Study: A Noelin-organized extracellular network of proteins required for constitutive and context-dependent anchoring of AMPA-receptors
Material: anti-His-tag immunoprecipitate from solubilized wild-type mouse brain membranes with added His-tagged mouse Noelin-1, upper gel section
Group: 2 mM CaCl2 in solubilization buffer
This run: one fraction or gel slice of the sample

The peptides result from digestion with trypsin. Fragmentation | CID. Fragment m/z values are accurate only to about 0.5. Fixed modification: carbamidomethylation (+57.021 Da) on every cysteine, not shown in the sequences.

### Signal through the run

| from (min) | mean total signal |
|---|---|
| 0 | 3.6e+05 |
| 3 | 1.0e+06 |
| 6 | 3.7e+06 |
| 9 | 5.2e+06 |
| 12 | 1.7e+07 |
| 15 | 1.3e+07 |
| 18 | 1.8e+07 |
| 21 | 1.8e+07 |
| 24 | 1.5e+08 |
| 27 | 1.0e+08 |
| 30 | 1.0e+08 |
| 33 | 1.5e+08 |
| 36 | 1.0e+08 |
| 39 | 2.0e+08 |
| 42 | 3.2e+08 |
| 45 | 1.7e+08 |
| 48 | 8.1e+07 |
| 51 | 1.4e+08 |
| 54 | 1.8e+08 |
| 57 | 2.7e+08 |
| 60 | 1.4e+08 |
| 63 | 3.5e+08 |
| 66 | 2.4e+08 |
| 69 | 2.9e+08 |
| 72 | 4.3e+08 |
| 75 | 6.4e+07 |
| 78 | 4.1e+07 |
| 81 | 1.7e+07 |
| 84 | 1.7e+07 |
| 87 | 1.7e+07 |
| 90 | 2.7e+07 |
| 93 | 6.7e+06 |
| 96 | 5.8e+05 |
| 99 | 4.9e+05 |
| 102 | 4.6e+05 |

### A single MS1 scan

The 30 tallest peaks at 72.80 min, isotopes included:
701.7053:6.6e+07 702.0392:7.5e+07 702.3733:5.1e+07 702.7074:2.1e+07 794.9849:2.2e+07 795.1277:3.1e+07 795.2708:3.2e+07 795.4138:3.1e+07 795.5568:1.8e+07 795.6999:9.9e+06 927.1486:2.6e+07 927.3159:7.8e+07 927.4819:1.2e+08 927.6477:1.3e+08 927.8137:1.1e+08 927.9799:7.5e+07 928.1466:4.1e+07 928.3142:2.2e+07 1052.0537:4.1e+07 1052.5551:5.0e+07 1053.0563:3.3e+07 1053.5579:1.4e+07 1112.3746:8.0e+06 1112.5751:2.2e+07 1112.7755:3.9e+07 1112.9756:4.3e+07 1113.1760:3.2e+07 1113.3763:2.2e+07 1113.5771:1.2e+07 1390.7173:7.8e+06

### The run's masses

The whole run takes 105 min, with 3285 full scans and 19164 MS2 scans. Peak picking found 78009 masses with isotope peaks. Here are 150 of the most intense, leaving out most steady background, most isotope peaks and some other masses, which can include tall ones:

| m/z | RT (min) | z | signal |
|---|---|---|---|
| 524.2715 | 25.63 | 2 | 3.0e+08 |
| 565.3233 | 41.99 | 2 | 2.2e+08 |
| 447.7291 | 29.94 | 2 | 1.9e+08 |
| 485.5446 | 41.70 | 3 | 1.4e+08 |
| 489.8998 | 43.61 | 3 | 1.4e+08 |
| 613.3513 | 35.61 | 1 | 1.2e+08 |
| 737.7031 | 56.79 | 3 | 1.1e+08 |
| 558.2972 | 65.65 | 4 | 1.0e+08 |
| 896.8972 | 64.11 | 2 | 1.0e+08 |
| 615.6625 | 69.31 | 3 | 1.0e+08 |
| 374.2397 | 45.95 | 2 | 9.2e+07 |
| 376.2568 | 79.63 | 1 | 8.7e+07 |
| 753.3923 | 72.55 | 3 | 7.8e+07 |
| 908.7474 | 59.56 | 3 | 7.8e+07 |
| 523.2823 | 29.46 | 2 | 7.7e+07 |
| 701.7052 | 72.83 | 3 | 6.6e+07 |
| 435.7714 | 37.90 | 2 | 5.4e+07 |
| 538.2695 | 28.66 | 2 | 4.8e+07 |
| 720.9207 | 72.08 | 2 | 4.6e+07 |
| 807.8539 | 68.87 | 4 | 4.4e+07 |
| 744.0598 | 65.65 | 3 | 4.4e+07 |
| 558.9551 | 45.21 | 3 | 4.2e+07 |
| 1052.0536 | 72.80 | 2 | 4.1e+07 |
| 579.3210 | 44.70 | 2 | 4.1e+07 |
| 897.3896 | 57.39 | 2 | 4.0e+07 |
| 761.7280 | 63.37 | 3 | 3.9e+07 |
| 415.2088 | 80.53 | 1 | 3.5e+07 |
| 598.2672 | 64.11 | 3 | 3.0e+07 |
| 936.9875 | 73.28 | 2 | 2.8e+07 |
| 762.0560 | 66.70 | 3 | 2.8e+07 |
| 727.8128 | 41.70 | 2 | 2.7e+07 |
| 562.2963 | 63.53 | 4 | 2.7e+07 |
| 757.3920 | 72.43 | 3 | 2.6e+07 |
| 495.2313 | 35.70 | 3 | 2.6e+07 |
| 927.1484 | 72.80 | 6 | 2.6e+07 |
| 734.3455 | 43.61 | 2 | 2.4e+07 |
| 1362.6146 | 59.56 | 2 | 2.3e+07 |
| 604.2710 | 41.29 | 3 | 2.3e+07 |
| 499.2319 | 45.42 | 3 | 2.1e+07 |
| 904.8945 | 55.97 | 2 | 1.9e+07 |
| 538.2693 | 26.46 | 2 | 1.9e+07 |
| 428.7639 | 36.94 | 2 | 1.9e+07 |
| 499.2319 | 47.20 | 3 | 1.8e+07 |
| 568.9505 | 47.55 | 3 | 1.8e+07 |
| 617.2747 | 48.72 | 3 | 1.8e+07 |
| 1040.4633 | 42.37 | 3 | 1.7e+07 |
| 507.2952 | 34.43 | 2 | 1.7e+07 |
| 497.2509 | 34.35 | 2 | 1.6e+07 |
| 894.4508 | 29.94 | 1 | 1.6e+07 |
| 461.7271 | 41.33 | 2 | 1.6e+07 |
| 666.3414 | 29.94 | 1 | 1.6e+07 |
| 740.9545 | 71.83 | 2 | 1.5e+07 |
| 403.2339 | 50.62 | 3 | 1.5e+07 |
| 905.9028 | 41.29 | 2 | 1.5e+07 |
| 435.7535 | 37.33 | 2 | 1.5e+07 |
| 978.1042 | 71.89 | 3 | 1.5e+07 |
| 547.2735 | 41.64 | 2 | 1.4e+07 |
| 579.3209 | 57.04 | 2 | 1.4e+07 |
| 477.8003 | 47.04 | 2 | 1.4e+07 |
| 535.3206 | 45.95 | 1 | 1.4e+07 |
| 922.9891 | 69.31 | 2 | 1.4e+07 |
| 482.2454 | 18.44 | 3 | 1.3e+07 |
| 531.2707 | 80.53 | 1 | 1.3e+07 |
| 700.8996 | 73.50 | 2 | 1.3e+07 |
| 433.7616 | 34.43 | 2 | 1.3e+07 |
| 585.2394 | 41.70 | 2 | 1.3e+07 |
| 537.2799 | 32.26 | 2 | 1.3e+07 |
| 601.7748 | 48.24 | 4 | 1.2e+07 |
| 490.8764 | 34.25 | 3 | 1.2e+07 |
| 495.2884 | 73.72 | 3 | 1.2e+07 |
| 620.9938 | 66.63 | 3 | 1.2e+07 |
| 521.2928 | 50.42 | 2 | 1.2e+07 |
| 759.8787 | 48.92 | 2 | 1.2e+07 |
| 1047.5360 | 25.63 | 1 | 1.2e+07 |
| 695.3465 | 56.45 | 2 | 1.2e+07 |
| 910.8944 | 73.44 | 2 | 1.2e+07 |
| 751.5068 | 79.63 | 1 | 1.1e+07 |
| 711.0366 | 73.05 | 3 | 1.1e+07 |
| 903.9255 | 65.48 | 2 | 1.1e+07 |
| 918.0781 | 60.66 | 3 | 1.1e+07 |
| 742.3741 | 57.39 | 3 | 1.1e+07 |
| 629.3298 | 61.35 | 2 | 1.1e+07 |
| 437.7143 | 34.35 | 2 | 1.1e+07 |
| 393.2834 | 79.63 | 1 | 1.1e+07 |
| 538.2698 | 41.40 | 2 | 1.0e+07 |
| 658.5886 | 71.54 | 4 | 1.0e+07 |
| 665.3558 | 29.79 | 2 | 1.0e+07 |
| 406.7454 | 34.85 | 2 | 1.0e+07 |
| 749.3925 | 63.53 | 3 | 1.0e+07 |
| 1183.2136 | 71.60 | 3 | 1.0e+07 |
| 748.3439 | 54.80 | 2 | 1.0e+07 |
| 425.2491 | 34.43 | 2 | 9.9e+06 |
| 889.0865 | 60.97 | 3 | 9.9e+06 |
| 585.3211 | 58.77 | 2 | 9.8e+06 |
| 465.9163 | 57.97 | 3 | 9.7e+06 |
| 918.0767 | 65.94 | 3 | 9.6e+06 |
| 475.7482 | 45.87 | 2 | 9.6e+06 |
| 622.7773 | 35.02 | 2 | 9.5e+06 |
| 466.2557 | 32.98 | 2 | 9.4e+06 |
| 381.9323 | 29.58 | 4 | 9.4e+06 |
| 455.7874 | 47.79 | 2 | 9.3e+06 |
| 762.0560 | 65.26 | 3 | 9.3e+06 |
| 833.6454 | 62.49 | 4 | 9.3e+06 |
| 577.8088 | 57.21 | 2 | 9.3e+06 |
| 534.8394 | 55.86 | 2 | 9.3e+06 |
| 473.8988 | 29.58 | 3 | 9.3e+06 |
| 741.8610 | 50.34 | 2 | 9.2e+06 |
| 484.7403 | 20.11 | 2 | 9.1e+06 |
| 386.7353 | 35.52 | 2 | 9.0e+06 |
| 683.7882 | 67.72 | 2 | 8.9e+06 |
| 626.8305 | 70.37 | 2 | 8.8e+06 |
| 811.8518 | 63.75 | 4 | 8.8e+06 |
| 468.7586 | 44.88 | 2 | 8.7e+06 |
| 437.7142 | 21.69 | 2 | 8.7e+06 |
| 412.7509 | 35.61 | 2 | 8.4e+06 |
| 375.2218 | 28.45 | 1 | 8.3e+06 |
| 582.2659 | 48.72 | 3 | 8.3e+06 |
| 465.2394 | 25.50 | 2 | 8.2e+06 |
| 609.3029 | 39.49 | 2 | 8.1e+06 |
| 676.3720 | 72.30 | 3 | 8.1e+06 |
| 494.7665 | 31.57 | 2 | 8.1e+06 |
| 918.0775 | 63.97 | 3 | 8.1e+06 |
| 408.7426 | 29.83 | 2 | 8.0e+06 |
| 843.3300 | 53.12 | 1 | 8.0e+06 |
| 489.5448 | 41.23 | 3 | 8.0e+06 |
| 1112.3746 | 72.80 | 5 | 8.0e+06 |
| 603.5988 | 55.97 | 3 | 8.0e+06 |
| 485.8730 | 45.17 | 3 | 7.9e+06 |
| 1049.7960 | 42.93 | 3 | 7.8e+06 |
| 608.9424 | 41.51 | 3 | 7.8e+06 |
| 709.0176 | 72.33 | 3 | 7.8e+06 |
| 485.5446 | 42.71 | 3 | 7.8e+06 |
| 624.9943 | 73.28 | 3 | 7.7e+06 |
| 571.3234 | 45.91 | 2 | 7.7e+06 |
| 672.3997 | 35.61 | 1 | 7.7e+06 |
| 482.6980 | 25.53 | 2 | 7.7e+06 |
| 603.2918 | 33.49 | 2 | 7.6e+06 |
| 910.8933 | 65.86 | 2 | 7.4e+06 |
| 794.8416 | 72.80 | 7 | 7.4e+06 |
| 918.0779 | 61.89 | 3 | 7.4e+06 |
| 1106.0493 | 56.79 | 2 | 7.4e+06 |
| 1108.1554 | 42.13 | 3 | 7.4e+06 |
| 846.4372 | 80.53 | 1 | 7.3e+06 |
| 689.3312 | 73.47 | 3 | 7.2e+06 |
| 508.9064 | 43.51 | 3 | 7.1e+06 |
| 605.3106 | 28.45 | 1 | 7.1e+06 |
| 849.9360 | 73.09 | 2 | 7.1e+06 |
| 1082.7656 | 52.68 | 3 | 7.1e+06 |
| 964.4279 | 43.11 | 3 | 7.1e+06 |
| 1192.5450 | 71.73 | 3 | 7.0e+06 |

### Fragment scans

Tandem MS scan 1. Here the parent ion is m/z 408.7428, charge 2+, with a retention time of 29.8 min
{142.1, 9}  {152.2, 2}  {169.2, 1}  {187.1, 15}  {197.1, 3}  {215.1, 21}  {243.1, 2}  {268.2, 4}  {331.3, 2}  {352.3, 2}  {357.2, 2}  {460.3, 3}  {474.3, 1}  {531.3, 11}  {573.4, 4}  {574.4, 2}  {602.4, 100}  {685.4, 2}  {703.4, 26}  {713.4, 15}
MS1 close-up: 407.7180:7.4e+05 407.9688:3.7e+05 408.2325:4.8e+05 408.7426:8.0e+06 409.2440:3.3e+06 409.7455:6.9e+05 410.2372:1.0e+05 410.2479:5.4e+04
ID: ITAAEALK - secure
From: Calcium/calmodulin-dependent protein kinase type II subunit alpha (Camk2a, P11798)
Ions assigned:
{142.1, 9}(unassigned)  {152.2, 2}(unassigned)  {169.2, 1}(unassigned)  {187.1, 15}(a2)  {197.1, 3}(b2-H2O)  {215.1, 21}(b2)  {243.1, 2}(unassigned)  {268.2, 4}(b3-H2O)  {331.3, 2}(y3)  {352.3, 2}(unassigned)  {357.2, 2}(b4)  {460.3, 3}(y4)  {474.3, 1}(unassigned)  {531.3, 11}(y5)  {573.4, 4}(unassigned)  {574.4, 2}(unassigned)  {602.4, 100}(y6)  {685.4, 2}(y7-H2O)  {703.4, 26}(y7)  {713.4, 15}(unassigned)

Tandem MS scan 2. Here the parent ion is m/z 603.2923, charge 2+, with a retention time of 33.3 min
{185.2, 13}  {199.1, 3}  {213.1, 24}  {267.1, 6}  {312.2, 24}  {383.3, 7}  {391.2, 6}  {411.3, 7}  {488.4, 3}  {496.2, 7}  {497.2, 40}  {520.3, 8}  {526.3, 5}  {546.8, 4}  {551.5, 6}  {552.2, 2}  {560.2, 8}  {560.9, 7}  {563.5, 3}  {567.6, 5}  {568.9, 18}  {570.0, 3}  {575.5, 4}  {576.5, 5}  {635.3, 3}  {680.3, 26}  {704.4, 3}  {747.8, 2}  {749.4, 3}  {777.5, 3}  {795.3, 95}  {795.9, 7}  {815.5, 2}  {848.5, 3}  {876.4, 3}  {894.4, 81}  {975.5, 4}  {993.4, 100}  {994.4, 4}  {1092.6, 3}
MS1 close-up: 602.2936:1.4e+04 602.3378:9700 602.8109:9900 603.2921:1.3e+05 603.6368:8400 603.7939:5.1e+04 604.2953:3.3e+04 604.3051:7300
ID: LVVVDCESER - secure
From: Glutamate receptor 1 (Gria1, P23818)
Ions assigned:
{185.2, 13}(a2)  {199.1, 3}(unassigned)  {213.1, 24}(b2)  {267.1, 6}(unassigned)  {312.2, 24}(b3)  {383.3, 7}(a4)  {391.2, 6}(y3)  {411.3, 7}(b4)  {488.4, 3}(unassigned)  {496.2, 7}(unassigned)  {497.2, 40}(y8²⁺)  {520.3, 8}(y4)  {526.3, 5}(b5)  {546.8, 4}(y9²⁺)  {551.5, 6}(unassigned)  {552.2, 2}(unassigned)  {560.2, 8}(unassigned)  {560.9, 7}(unassigned)  {563.5, 3}(unassigned)  {567.6, 5}(unassigned)  {568.9, 18}(unassigned)  {570.0, 3}(unassigned)  {575.5, 4}(unassigned)  {576.5, 5}(unassigned)  {635.3, 3}(unassigned)  {680.3, 26}(y5)  {704.4, 3}(unassigned)  {747.8, 2}(unassigned)  {749.4, 3}(unassigned)  {777.5, 3}(unassigned)  {795.3, 95}(y6)  {795.9, 7}(unassigned)  {815.5, 2}(b7)  {848.5, 3}(unassigned)  {876.4, 3}(y7-H2O)  {894.4, 81}(y7)  {975.5, 4}(y8-H2O)  {993.4, 100}(y8)  {994.4, 4}(y8 M+1)  {1092.6, 3}(y9)

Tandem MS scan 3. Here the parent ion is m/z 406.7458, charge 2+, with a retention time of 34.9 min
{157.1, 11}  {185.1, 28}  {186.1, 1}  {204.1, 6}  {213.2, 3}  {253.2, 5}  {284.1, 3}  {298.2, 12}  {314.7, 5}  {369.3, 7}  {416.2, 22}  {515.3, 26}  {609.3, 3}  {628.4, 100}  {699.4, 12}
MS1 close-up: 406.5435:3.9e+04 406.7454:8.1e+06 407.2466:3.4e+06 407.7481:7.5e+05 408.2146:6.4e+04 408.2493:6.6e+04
ID: IAIVPDGK - secure
From: Glutamate receptor 4 (Gria4, Q9Z2W8)
Ions assigned:
{157.1, 11}(a2)  {185.1, 28}(b2)  {186.1, 1}(unassigned)  {204.1, 6}(y2)  {213.2, 3}(unassigned)  {253.2, 5}(unassigned)  {284.1, 3}(unassigned)  {298.2, 12}(b3)  {314.7, 5}(y6²⁺)  {369.3, 7}(a4)  {416.2, 22}(y4)  {515.3, 26}(y5)  {609.3, 3}(b6)  {628.4, 100}(y6)  {699.4, 12}(y7)

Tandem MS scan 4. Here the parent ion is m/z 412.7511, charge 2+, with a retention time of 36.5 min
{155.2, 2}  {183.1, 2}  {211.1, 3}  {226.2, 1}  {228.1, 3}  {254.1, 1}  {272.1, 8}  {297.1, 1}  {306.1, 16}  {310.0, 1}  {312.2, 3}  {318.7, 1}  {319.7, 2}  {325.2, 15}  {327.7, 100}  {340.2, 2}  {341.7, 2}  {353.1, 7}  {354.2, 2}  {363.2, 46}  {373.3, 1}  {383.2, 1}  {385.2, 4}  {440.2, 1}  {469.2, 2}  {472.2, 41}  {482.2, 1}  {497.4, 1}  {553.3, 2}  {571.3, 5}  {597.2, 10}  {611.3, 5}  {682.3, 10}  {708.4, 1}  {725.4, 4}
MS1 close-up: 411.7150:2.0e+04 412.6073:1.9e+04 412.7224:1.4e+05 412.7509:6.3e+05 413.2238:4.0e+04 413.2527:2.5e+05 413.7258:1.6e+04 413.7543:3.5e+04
ID: TAVAPLPR - probable
From: Kelch repeat and BTB domain-containing protein 11 (Kbtbd11, Q8BNW9)
Ions assigned:
{155.2, 2}(unassigned)  {183.1, 2}(unassigned)  {211.1, 3}(unassigned)  {226.2, 1}(unassigned)  {228.1, 3}(unassigned)  {254.1, 1}(unassigned)  {272.1, 8}(y2 or b3)  {297.1, 1}(unassigned)  {306.1, 16}(unassigned)  {310.0, 1}(unassigned)  {312.2, 3}(unassigned)  {318.7, 1}(unassigned)  {319.7, 2}(unassigned)  {325.2, 15}(b4-H2O)  {327.7, 100}(unassigned)  {340.2, 2}(unassigned)  {341.7, 2}(unassigned)  {353.1, 7}(unassigned)  {354.2, 2}(unassigned)  {363.2, 46}(unassigned)  {373.3, 1}(unassigned)  {383.2, 1}(unassigned)  {385.2, 4}(y3)  {440.2, 1}(b5)  {469.2, 2}(unassigned)  {472.2, 41}(unassigned)  {482.2, 1}(unassigned)  {497.4, 1}(unassigned)  {553.3, 2}(unassigned)  {571.3, 5}(unassigned)  {597.2, 10}(unassigned)  {611.3, 5}(unassigned)  {682.3, 10}(unassigned)  {708.4, 1}(unassigned)  {725.4, 4}(unassigned)

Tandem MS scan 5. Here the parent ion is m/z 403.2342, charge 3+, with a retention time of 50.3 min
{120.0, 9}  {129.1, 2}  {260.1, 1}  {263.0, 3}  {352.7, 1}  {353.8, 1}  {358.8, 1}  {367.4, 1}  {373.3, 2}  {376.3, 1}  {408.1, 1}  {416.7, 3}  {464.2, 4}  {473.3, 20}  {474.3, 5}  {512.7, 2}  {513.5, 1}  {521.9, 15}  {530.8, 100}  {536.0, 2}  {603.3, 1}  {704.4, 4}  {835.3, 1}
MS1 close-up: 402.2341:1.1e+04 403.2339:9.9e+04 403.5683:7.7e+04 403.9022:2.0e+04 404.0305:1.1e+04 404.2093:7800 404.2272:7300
ID: FDLKTETILK - secure
From: Noelin (Olfm1, Q62609, Rattus norvegicus)
Ions assigned:
{120.0, 9}(immonium F)  {129.1, 2}(unassigned)  {260.1, 1}(unassigned)  {263.0, 3}(b2)  {352.7, 1}(unassigned)  {353.8, 1}(unassigned)  {358.8, 1}(unassigned)  {367.4, 1}(unassigned)  {373.3, 2}(y3)  {376.3, 1}(unassigned)  {408.1, 1}(unassigned)  {416.7, 3}(y7²⁺)  {464.2, 4}(y8-H2O²⁺)  {473.3, 20}(y8²⁺)  {474.3, 5}(unassigned)  {512.7, 2}(unassigned)  {513.5, 1}(unassigned)  {521.9, 15}(y9-H2O²⁺)  {530.8, 100}(y9²⁺)  {536.0, 2}(unassigned)  {603.3, 1}(y5)  {704.4, 4}(y6)  {835.3, 1}(unassigned)

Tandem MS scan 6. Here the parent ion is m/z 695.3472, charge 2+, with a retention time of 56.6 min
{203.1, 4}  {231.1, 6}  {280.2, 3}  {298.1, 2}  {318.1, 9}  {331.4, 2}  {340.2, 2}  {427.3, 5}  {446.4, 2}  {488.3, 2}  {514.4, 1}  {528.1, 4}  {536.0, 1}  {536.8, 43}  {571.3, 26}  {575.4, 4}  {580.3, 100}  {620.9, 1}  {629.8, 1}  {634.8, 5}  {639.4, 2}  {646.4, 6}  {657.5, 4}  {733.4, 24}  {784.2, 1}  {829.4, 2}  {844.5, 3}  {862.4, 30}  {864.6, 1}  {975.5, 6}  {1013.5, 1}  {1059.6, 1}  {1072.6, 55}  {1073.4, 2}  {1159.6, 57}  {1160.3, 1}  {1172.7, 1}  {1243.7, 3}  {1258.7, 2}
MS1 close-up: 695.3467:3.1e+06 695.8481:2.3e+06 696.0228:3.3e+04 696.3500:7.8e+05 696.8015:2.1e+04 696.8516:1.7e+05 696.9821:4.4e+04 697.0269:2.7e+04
ID: MVSPIESAEDLAK - secure
From: Glutamate receptor 3 (Gria3, Q9Z2W9) (or a close relative)
Ions assigned:
{203.1, 4}(a2)  {231.1, 6}(b2)  {280.2, 3}(unassigned)  {298.1, 2}(unassigned)  {318.1, 9}(b3)  {331.4, 2}(unassigned)  {340.2, 2}(unassigned)  {427.3, 5}(unassigned)  {446.4, 2}(y4)  {488.3, 2}(y9²⁺)  {514.4, 1}(unassigned)  {528.1, 4}(unassigned)  {536.0, 1}(unassigned)  {536.8, 43}(y10²⁺)  {571.3, 26}(y11-H2O²⁺)  {575.4, 4}(y5)  {580.3, 100}(y11²⁺)  {620.9, 1}(unassigned)  {629.8, 1}(unassigned)  {634.8, 5}(unassigned)  {639.4, 2}(unassigned)  {646.4, 6}(y6)  {657.5, 4}(b6)  {733.4, 24}(y7)  {784.2, 1}(unassigned)  {829.4, 2}(unassigned)  {844.5, 3}(y8-H2O)  {862.4, 30}(y8)  {864.6, 1}(unassigned)  {975.5, 6}(y9)  {1013.5, 1}(unassigned)  {1059.6, 1}(b10)  {1072.6, 55}(y10)  {1073.4, 2}(y10 M+1)  {1159.6, 57}(y11)  {1160.3, 1}(unassigned)  {1172.7, 1}(b11)  {1243.7, 3}(b12)  {1258.7, 2}(unassigned)

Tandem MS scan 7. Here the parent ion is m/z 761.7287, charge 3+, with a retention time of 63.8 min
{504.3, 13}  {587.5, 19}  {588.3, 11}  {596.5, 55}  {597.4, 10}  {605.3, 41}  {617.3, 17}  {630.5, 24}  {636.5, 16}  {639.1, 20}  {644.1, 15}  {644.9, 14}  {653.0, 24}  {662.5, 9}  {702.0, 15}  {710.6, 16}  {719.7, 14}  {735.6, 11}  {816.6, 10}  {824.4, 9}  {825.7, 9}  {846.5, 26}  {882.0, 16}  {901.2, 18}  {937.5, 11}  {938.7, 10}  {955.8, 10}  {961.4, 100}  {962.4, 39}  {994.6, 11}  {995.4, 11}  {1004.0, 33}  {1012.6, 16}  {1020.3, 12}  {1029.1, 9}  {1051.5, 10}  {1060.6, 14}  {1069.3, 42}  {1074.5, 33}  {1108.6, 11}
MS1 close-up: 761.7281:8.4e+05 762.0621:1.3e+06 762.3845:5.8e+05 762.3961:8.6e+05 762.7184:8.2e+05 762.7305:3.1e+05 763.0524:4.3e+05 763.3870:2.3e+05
ID: IITHPNFNGNTLDNDIMLIK - secure
From: Trypsin (P00761, Sus scrofa), a common contaminant
Ions assigned:
{504.3, 13}(y4)  {587.5, 19}(unassigned)  {588.3, 11}(y10²⁺)  {596.5, 55}(b11-H2O²⁺)  {597.4, 10}(unassigned)  {605.3, 41}(b11²⁺)  {617.3, 17}(y5)  {630.5, 24}(unassigned)  {636.5, 16}(unassigned)  {639.1, 20}(unassigned)  {644.1, 15}(unassigned)  {644.9, 14}(unassigned)  {653.0, 24}(b12-H2O²⁺ or y17³⁺)  {662.5, 9}(unassigned)  {702.0, 15}(unassigned)  {710.6, 16}(unassigned)  {719.7, 14}(unassigned)  {735.6, 11}(unassigned)  {816.6, 10}(unassigned)  {824.4, 9}(unassigned)  {825.7, 9}(unassigned)  {846.5, 26}(y7)  {882.0, 16}(unassigned)  {901.2, 18}(unassigned)  {937.5, 11}(b8)  {938.7, 10}(unassigned)  {955.8, 10}(b17²⁺)  {961.4, 100}(y8)  {962.4, 39}(y8 M+1)  {994.6, 11}(b9)  {995.4, 11}(unassigned)  {1004.0, 33}(unassigned)  {1012.6, 16}(b18²⁺)  {1020.3, 12}(unassigned)  {1029.1, 9}(y18²⁺)  {1051.5, 10}(unassigned)  {1060.6, 14}(unassigned)  {1069.3, 42}(b19²⁺)  {1074.5, 33}(y9)  {1108.6, 11}(b10)

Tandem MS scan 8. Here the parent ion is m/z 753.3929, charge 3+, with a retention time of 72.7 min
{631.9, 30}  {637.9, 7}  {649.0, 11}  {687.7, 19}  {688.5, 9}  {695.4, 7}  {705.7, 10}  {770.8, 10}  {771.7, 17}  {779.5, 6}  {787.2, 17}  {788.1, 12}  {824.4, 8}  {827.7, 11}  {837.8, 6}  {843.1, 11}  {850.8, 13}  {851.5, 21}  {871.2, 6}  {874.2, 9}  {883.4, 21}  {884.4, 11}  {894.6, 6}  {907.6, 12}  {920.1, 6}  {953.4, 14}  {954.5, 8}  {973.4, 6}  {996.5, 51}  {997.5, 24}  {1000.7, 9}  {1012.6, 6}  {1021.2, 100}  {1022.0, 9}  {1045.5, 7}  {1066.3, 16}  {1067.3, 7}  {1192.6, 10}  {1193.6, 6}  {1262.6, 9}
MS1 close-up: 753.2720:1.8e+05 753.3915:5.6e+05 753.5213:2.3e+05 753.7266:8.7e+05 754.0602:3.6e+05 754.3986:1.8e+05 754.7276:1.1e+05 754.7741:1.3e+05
ID: [Formyl]-MDELRPLIPVLEEYKADAK - favoured
From: Noelin (Olfm1, O88998), if the peptide is right
Ions assigned:
{631.9, 30}(y11²⁺)  {637.9, 7}(unassigned)  {649.0, 11}(unassigned)  {687.7, 19}(unassigned)  {688.5, 9}(unassigned)  {695.4, 7}(y6)  {705.7, 10}(unassigned)  {770.8, 10}(unassigned)  {771.7, 17}(unassigned)  {779.5, 6}(unassigned)  {787.2, 17}(unassigned)  {788.1, 12}(unassigned)  {824.4, 8}(y7)  {827.7, 11}(unassigned)  {837.8, 6}(unassigned)  {843.1, 11}(unassigned)  {850.8, 13}(unassigned)  {851.5, 21}(unassigned)  {871.2, 6}(unassigned)  {874.2, 9}(unassigned)  {883.4, 21}(b7)  {884.4, 11}(b7 M+1)  {894.6, 6}(unassigned)  {907.6, 12}(unassigned)  {920.1, 6}(unassigned)  {953.4, 14}(y8)  {954.5, 8}(y8 M+1)  {973.4, 6}(unassigned)  {996.5, 51}(b8)  {997.5, 24}(b8 M+1)  {1000.7, 9}(unassigned)  {1012.6, 6}(unassigned)  {1021.2, 100}(b17²⁺)  {1022.0, 9}(unassigned)  {1045.5, 7}(unassigned)  {1066.3, 16}(unassigned)  {1067.3, 7}(unassigned)  {1192.6, 10}(b10)  {1193.6, 6}(b10 M+1)  {1262.6, 9}(y11)

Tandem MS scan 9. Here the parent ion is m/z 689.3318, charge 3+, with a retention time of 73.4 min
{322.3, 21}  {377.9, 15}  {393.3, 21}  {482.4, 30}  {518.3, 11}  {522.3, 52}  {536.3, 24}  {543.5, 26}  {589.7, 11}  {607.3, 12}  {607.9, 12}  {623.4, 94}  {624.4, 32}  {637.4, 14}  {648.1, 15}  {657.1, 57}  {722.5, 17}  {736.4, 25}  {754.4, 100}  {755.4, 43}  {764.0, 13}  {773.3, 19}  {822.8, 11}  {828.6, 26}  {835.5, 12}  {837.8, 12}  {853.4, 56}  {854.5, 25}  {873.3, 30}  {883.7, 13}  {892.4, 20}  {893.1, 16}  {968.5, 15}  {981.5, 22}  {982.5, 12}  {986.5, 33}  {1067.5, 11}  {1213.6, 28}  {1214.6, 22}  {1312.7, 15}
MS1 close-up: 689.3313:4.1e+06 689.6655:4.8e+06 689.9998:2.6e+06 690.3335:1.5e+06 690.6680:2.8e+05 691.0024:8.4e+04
ID: YTSALTYDAVQVMTEAFR - secure
From: Glutamate receptor 2 (Gria2, P23819)
Ions assigned:
{322.3, 21}(y2)  {377.9, 15}(y6²⁺)  {393.3, 21}(y3)  {482.4, 30}(unassigned)  {518.3, 11}(b5-H2O)  {522.3, 52}(y4)  {536.3, 24}(b5)  {543.5, 26}(b10²⁺)  {589.7, 11}(unassigned)  {607.3, 12}(b11²⁺)  {607.9, 12}(unassigned)  {623.4, 94}(y5)  {624.4, 32}(y5 M+1)  {637.4, 14}(b6)  {648.1, 15}(b12-H2O²⁺)  {657.1, 57}(b12²⁺)  {722.5, 17}(b13²⁺)  {736.4, 25}(y6-H2O)  {754.4, 100}(y6)  {755.4, 43}(y6 M+1)  {764.0, 13}(b14-H2O²⁺)  {773.3, 19}(b14²⁺)  {822.8, 11}(y14²⁺)  {828.6, 26}(b15-H2O²⁺)  {835.5, 12}(y7-H2O)  {837.8, 12}(b15²⁺)  {853.4, 56}(y7)  {854.5, 25}(y7 M+1)  {873.3, 30}(b16²⁺)  {883.7, 13}(unassigned)  {892.4, 20}(y16-H2O²⁺)  {893.1, 16}(unassigned)  {968.5, 15}(b9-H2O)  {981.5, 22}(y8)  {982.5, 12}(y8 M+1)  {986.5, 33}(b9)  {1067.5, 11}(b10-H2O)  {1213.6, 28}(b11)  {1214.6, 22}(b11 M+1)  {1312.7, 15}(b12)

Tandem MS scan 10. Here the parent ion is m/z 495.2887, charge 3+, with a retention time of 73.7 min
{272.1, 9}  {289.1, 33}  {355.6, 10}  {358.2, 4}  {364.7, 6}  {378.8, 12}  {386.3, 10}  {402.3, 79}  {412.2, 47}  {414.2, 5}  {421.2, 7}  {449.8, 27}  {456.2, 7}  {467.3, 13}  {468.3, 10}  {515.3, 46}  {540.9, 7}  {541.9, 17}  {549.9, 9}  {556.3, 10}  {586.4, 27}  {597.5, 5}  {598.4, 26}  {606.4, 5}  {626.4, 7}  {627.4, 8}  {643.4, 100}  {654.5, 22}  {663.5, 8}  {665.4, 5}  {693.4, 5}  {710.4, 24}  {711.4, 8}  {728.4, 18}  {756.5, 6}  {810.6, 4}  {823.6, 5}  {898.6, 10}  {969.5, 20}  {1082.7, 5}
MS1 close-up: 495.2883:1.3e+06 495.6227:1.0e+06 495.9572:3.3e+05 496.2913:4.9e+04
ID: SANLVAATLGAILNR - secure
From: Hexokinase-1 (Hk1, P17710)
Ions assigned:
{272.1, 9}(y2-NH3)  {289.1, 33}(y2)  {355.6, 10}(unassigned)  {358.2, 4}(a4)  {364.7, 6}(b8²⁺)  {378.8, 12}(y7²⁺)  {386.3, 10}(b4)  {402.3, 79}(y3)  {412.2, 47}(b9-H2O²⁺)  {414.2, 5}(unassigned)  {421.2, 7}(b9²⁺)  {449.8, 27}(b10²⁺)  {456.2, 7}(unassigned)  {467.3, 13}(b5-H2O)  {468.3, 10}(unassigned)  {515.3, 46}(y4)  {540.9, 7}(y11-H2O²⁺)  {541.9, 17}(b12²⁺)  {549.9, 9}(y11²⁺)  {556.3, 10}(b6)  {586.4, 27}(y5)  {597.5, 5}(y12-H2O²⁺)  {598.4, 26}(b13²⁺)  {606.4, 5}(y12²⁺)  {626.4, 7}(y6-NH3)  {627.4, 8}(b7)  {643.4, 100}(y6)  {654.5, 22}(y13-H2O²⁺)  {663.5, 8}(y13²⁺)  {665.4, 5}(unassigned)  {693.4, 5}(unassigned)  {710.4, 24}(b8-H2O)  {711.4, 8}(unassigned)  {728.4, 18}(b8)  {756.5, 6}(y7)  {810.6, 4}(unassigned)  {823.6, 5}(unassigned)  {898.6, 10}(b10)  {969.5, 20}(b11)  {1082.7, 5}(b12)

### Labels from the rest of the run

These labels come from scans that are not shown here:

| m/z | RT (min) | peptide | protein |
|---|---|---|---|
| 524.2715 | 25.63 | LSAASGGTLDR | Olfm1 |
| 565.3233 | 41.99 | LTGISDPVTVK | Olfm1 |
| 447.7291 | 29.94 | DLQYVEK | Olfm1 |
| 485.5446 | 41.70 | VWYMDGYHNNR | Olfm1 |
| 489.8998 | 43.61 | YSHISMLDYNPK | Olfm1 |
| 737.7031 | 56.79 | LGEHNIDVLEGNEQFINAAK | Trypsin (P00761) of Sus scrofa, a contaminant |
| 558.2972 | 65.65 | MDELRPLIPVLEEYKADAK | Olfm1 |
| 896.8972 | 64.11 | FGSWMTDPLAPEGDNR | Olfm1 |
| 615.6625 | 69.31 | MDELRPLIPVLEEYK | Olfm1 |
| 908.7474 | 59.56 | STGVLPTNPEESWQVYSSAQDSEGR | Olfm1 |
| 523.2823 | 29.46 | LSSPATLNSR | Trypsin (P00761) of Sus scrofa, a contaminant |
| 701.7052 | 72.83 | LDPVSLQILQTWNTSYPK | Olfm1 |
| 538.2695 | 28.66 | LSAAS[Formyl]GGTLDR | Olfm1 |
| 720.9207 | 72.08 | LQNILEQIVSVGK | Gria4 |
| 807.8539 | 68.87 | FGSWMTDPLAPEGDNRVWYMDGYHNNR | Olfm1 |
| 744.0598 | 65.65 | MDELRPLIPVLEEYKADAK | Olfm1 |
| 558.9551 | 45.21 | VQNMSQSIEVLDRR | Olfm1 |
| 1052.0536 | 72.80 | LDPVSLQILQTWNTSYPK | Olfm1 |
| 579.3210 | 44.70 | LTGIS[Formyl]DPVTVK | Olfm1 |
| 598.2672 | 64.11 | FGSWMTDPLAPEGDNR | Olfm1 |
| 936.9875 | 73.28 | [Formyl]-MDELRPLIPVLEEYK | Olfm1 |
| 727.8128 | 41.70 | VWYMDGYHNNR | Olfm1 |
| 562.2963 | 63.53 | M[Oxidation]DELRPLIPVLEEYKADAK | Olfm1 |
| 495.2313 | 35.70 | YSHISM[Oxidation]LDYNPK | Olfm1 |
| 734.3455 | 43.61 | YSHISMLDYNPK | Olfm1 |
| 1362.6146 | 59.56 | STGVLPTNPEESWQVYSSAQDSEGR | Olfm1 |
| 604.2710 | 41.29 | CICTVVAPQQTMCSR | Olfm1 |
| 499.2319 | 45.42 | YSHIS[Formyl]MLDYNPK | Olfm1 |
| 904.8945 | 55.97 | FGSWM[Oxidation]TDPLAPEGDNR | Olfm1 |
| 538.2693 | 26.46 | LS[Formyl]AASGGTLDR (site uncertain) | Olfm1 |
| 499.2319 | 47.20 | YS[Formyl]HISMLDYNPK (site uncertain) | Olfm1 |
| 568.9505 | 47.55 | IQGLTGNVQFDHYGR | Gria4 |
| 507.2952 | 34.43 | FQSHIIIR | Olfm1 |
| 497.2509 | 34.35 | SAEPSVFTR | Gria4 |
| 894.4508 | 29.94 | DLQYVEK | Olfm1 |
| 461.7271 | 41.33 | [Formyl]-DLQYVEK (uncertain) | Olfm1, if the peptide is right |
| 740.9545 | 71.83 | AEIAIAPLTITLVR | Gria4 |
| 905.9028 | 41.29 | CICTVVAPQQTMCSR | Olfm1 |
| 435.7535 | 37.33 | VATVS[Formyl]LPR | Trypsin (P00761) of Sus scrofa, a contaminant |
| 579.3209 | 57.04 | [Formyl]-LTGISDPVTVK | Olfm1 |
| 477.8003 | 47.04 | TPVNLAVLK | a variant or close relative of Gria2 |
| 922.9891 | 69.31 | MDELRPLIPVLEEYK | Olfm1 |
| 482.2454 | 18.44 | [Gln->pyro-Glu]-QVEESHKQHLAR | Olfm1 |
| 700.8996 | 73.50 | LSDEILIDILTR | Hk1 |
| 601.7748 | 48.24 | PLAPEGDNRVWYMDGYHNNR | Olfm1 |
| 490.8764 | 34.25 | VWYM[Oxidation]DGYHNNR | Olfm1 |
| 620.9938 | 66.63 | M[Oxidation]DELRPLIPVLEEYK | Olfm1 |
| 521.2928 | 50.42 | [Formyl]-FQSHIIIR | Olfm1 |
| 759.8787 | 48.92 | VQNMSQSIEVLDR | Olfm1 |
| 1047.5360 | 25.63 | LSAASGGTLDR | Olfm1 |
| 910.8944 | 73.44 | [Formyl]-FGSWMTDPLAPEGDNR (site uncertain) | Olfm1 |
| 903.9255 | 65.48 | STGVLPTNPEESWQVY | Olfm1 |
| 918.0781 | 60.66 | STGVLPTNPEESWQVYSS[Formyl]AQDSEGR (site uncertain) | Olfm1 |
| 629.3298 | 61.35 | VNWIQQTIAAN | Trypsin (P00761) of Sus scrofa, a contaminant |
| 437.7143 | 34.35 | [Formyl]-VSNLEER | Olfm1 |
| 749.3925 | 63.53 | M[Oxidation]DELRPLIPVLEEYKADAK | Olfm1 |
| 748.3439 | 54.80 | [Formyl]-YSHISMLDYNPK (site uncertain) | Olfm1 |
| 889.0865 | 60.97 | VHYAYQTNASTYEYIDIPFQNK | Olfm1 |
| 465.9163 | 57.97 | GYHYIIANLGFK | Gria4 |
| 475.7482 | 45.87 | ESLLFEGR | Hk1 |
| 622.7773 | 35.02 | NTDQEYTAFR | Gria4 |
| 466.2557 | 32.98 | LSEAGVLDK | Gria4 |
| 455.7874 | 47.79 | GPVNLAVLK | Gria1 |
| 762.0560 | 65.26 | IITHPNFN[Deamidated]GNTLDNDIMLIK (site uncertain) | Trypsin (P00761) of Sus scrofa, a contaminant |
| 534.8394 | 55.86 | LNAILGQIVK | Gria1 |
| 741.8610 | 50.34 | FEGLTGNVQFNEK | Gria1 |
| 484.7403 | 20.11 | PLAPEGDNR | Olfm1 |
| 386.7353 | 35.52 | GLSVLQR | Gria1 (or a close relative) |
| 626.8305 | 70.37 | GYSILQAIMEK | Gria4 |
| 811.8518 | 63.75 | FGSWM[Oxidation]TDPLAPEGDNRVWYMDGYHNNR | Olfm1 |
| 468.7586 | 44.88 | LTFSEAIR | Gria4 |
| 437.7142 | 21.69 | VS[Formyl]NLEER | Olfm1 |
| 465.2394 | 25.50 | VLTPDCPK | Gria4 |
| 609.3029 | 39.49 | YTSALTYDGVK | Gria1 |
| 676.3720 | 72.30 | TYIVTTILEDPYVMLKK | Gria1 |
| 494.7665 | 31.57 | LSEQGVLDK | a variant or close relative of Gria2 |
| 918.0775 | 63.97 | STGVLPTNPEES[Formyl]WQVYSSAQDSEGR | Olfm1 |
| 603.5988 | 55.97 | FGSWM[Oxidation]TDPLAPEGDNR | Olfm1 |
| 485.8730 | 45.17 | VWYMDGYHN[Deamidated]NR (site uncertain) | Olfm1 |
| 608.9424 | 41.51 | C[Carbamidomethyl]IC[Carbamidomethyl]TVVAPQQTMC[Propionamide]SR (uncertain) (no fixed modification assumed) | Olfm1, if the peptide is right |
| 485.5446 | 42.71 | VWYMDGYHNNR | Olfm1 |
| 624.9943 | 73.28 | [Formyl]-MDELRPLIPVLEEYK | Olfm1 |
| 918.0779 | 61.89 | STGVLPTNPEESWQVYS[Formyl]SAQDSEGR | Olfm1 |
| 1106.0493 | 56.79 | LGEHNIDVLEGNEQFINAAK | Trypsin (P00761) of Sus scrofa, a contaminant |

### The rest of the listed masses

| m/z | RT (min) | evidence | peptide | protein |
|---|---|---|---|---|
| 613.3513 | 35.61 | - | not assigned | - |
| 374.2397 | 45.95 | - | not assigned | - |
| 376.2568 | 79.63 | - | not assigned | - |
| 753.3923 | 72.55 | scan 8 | [Formyl]-MDELRPLIPVLEEYKADAK (uncertain) | Olfm1, if the peptide is right |
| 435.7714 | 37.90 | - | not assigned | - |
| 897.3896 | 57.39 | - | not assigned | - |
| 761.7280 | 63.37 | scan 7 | IITHPNFNGNTLDNDIMLIK | Trypsin (P00761) of Sus scrofa, a contaminant |
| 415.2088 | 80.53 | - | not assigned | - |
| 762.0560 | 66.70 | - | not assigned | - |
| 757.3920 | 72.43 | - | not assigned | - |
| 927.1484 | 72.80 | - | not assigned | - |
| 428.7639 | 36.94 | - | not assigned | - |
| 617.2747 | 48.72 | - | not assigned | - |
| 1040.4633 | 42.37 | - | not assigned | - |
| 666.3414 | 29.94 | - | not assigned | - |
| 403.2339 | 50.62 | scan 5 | FDLKTETILK | Olfm1 |
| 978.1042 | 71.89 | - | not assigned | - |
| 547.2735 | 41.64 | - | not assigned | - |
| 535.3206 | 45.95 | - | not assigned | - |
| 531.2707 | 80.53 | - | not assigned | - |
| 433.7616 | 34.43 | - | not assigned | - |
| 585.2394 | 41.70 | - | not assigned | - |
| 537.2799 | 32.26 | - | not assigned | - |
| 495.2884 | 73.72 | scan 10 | SANLVAATLGAILNR | Hk1 |
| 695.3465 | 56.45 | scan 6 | MVSPIESAEDLAK | Gria3 (or a close relative) |
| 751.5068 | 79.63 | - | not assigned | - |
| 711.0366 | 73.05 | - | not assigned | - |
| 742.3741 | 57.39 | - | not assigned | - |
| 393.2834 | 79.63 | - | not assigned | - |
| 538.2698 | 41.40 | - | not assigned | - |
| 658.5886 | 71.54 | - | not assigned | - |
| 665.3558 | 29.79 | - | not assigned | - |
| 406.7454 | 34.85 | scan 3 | IAIVPDGK | Gria4 |
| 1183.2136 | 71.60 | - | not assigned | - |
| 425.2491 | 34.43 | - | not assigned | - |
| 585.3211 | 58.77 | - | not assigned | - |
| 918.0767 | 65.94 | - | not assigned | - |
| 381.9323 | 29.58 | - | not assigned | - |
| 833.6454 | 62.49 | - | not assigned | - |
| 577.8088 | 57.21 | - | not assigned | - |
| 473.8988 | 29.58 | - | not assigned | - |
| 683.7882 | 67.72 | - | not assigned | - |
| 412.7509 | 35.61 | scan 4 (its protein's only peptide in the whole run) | TAVAPLPR | Kbtbd11 (rests on one peptide) |
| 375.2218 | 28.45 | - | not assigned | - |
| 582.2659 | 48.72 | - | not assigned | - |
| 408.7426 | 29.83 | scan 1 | ITAAEALK | Camk2a |
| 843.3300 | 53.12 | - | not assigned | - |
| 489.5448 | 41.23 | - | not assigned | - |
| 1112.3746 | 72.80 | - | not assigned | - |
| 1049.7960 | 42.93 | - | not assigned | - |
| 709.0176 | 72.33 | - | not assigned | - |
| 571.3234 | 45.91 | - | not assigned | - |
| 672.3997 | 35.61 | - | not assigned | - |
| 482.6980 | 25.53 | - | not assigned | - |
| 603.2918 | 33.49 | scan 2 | LVVVDCESER | Gria1 |
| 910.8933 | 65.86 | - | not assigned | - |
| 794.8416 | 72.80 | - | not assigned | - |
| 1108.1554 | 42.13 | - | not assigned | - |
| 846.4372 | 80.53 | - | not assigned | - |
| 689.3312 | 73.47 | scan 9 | YTSALTYDAVQVMTEAFR | Gria2 |
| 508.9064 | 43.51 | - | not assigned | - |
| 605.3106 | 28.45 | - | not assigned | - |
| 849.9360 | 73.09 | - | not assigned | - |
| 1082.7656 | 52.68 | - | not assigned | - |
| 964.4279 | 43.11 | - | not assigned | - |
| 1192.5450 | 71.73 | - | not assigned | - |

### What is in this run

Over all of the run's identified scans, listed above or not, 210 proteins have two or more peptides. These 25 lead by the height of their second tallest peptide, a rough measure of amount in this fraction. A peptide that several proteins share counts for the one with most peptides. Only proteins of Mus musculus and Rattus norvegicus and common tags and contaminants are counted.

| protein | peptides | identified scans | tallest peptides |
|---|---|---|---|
| Noelin (Olfm1, O88998) | 121 | 1682 | 3.0e+08 2.2e+08 1.9e+08 |
| Trypsin (P00761, Sus scrofa), a common contaminant | 26 | 182 | 1.2e+08 1.1e+08 7.7e+07 |
| Glutamate receptor 4 (Gria4, Q9Z2W8) | 51 | 138 | 4.6e+07 1.8e+07 1.6e+07 |
| Hexokinase-1 (Hk1, P17710) | 54 | 99 | 1.3e+07 1.2e+07 9.6e+06 |
| Glutamate receptor 1 (Gria1, P23818) | 41 | 102 | 9.3e+06 9.3e+06 9.2e+06 |
| Glutamate receptor 2 (Gria2, P23819) | 68 | 133 | 1.4e+07 8.1e+06 7.2e+06 |
| Glutamate receptor 3 (Gria3, Q9Z2W9) | 39 | 75 | 1.2e+07 6.8e+06 5.8e+06 |
| Noelin (Olfm1, Q62609, Rattus norvegicus) | 4 | 10 | 1.5e+07 3.4e+06 6.1e+05 |
| Calcium/calmodulin-dependent protein kinase type II subunit beta (Camk2b, P28652) | 20 | 29 | 4.0e+06 3.3e+06 1.2e+06 |
| F-box only protein 41 (Fbxo41, Q6NS60) | 32 | 41 | 3.7e+06 2.9e+06 1.3e+06 |
| SRC kinase signaling inhibitor 1 (Srcin1, Q9QWI6) | 68 | 89 | 3.1e+06 2.4e+06 2.1e+06 |
| Calcium/calmodulin-dependent protein kinase type II subunit alpha (Camk2a, P11798) | 18 | 30 | 8.0e+06 2.4e+06 1.8e+06 |
| IQ motif and SEC7 domain-containing protein 1 (Iqsec1, Q8R0S2) | 45 | 62 | 2.3e+06 2.1e+06 1.8e+06 |
| Sodium/potassium-transporting ATPase subunit alpha-3 (Atp1a3, Q6PIC6) | 40 | 57 | 2.5e+06 2.0e+06 1.2e+06 |
| Isoform 3 of Glutamate receptor 4 (Gria4, P19493-3, Rattus norvegicus) | 3 | 4 | 2.1e+06 2.0e+06 1.8e+05 |
| AP-2 complex subunit beta (Ap2b1, Q9DBG3) | 37 | 42 | 2.1e+06 1.9e+06 9.3e+05 |
| Isoform HK1 of Hexokinase-1 (Hk1, P17710-3) (or a close relative) | 2 | 6 | 2.0e+06 1.8e+06 |
| Spectrin alpha chain, non-erythrocytic 1 (Sptan1, P16546) | 125 | 147 | 2.2e+06 1.7e+06 1.0e+06 |
| Ras/Rap GTPase-activating protein SynGAP (Syngap1, F6SEU4) | 58 | 81 | 2.2e+06 1.7e+06 1.6e+06 |
| Disks large homolog 4 (Dlg4, Q62108) | 39 | 69 | 2.0e+06 1.7e+06 1.6e+06 |
| Arf-GAP with GTPase, ANK repeat and PH domain-containing protein 2 (Agap2, Q3UHD9) | 32 | 40 | 2.1e+06 1.7e+06 1.6e+06 |
| Myelin-associated glycoprotein (Mag, P20917) | 10 | 19 | 3.4e+06 1.7e+06 1.3e+06 |
| Immunoglobulin heavy constant gamma 2B (Ighg2b, P01867) | 10 | 16 | 2.3e+06 1.6e+06 1.4e+06 |
| Seizure 6-like protein (Sez6l, Q6P1D5) | 17 | 26 | 2.2e+06 1.5e+06 1.2e+06 |
| Neurofilament medium polypeptide (Nefm, P08553) | 32 | 46 | 2.6e+06 1.4e+06 1.1e+06 |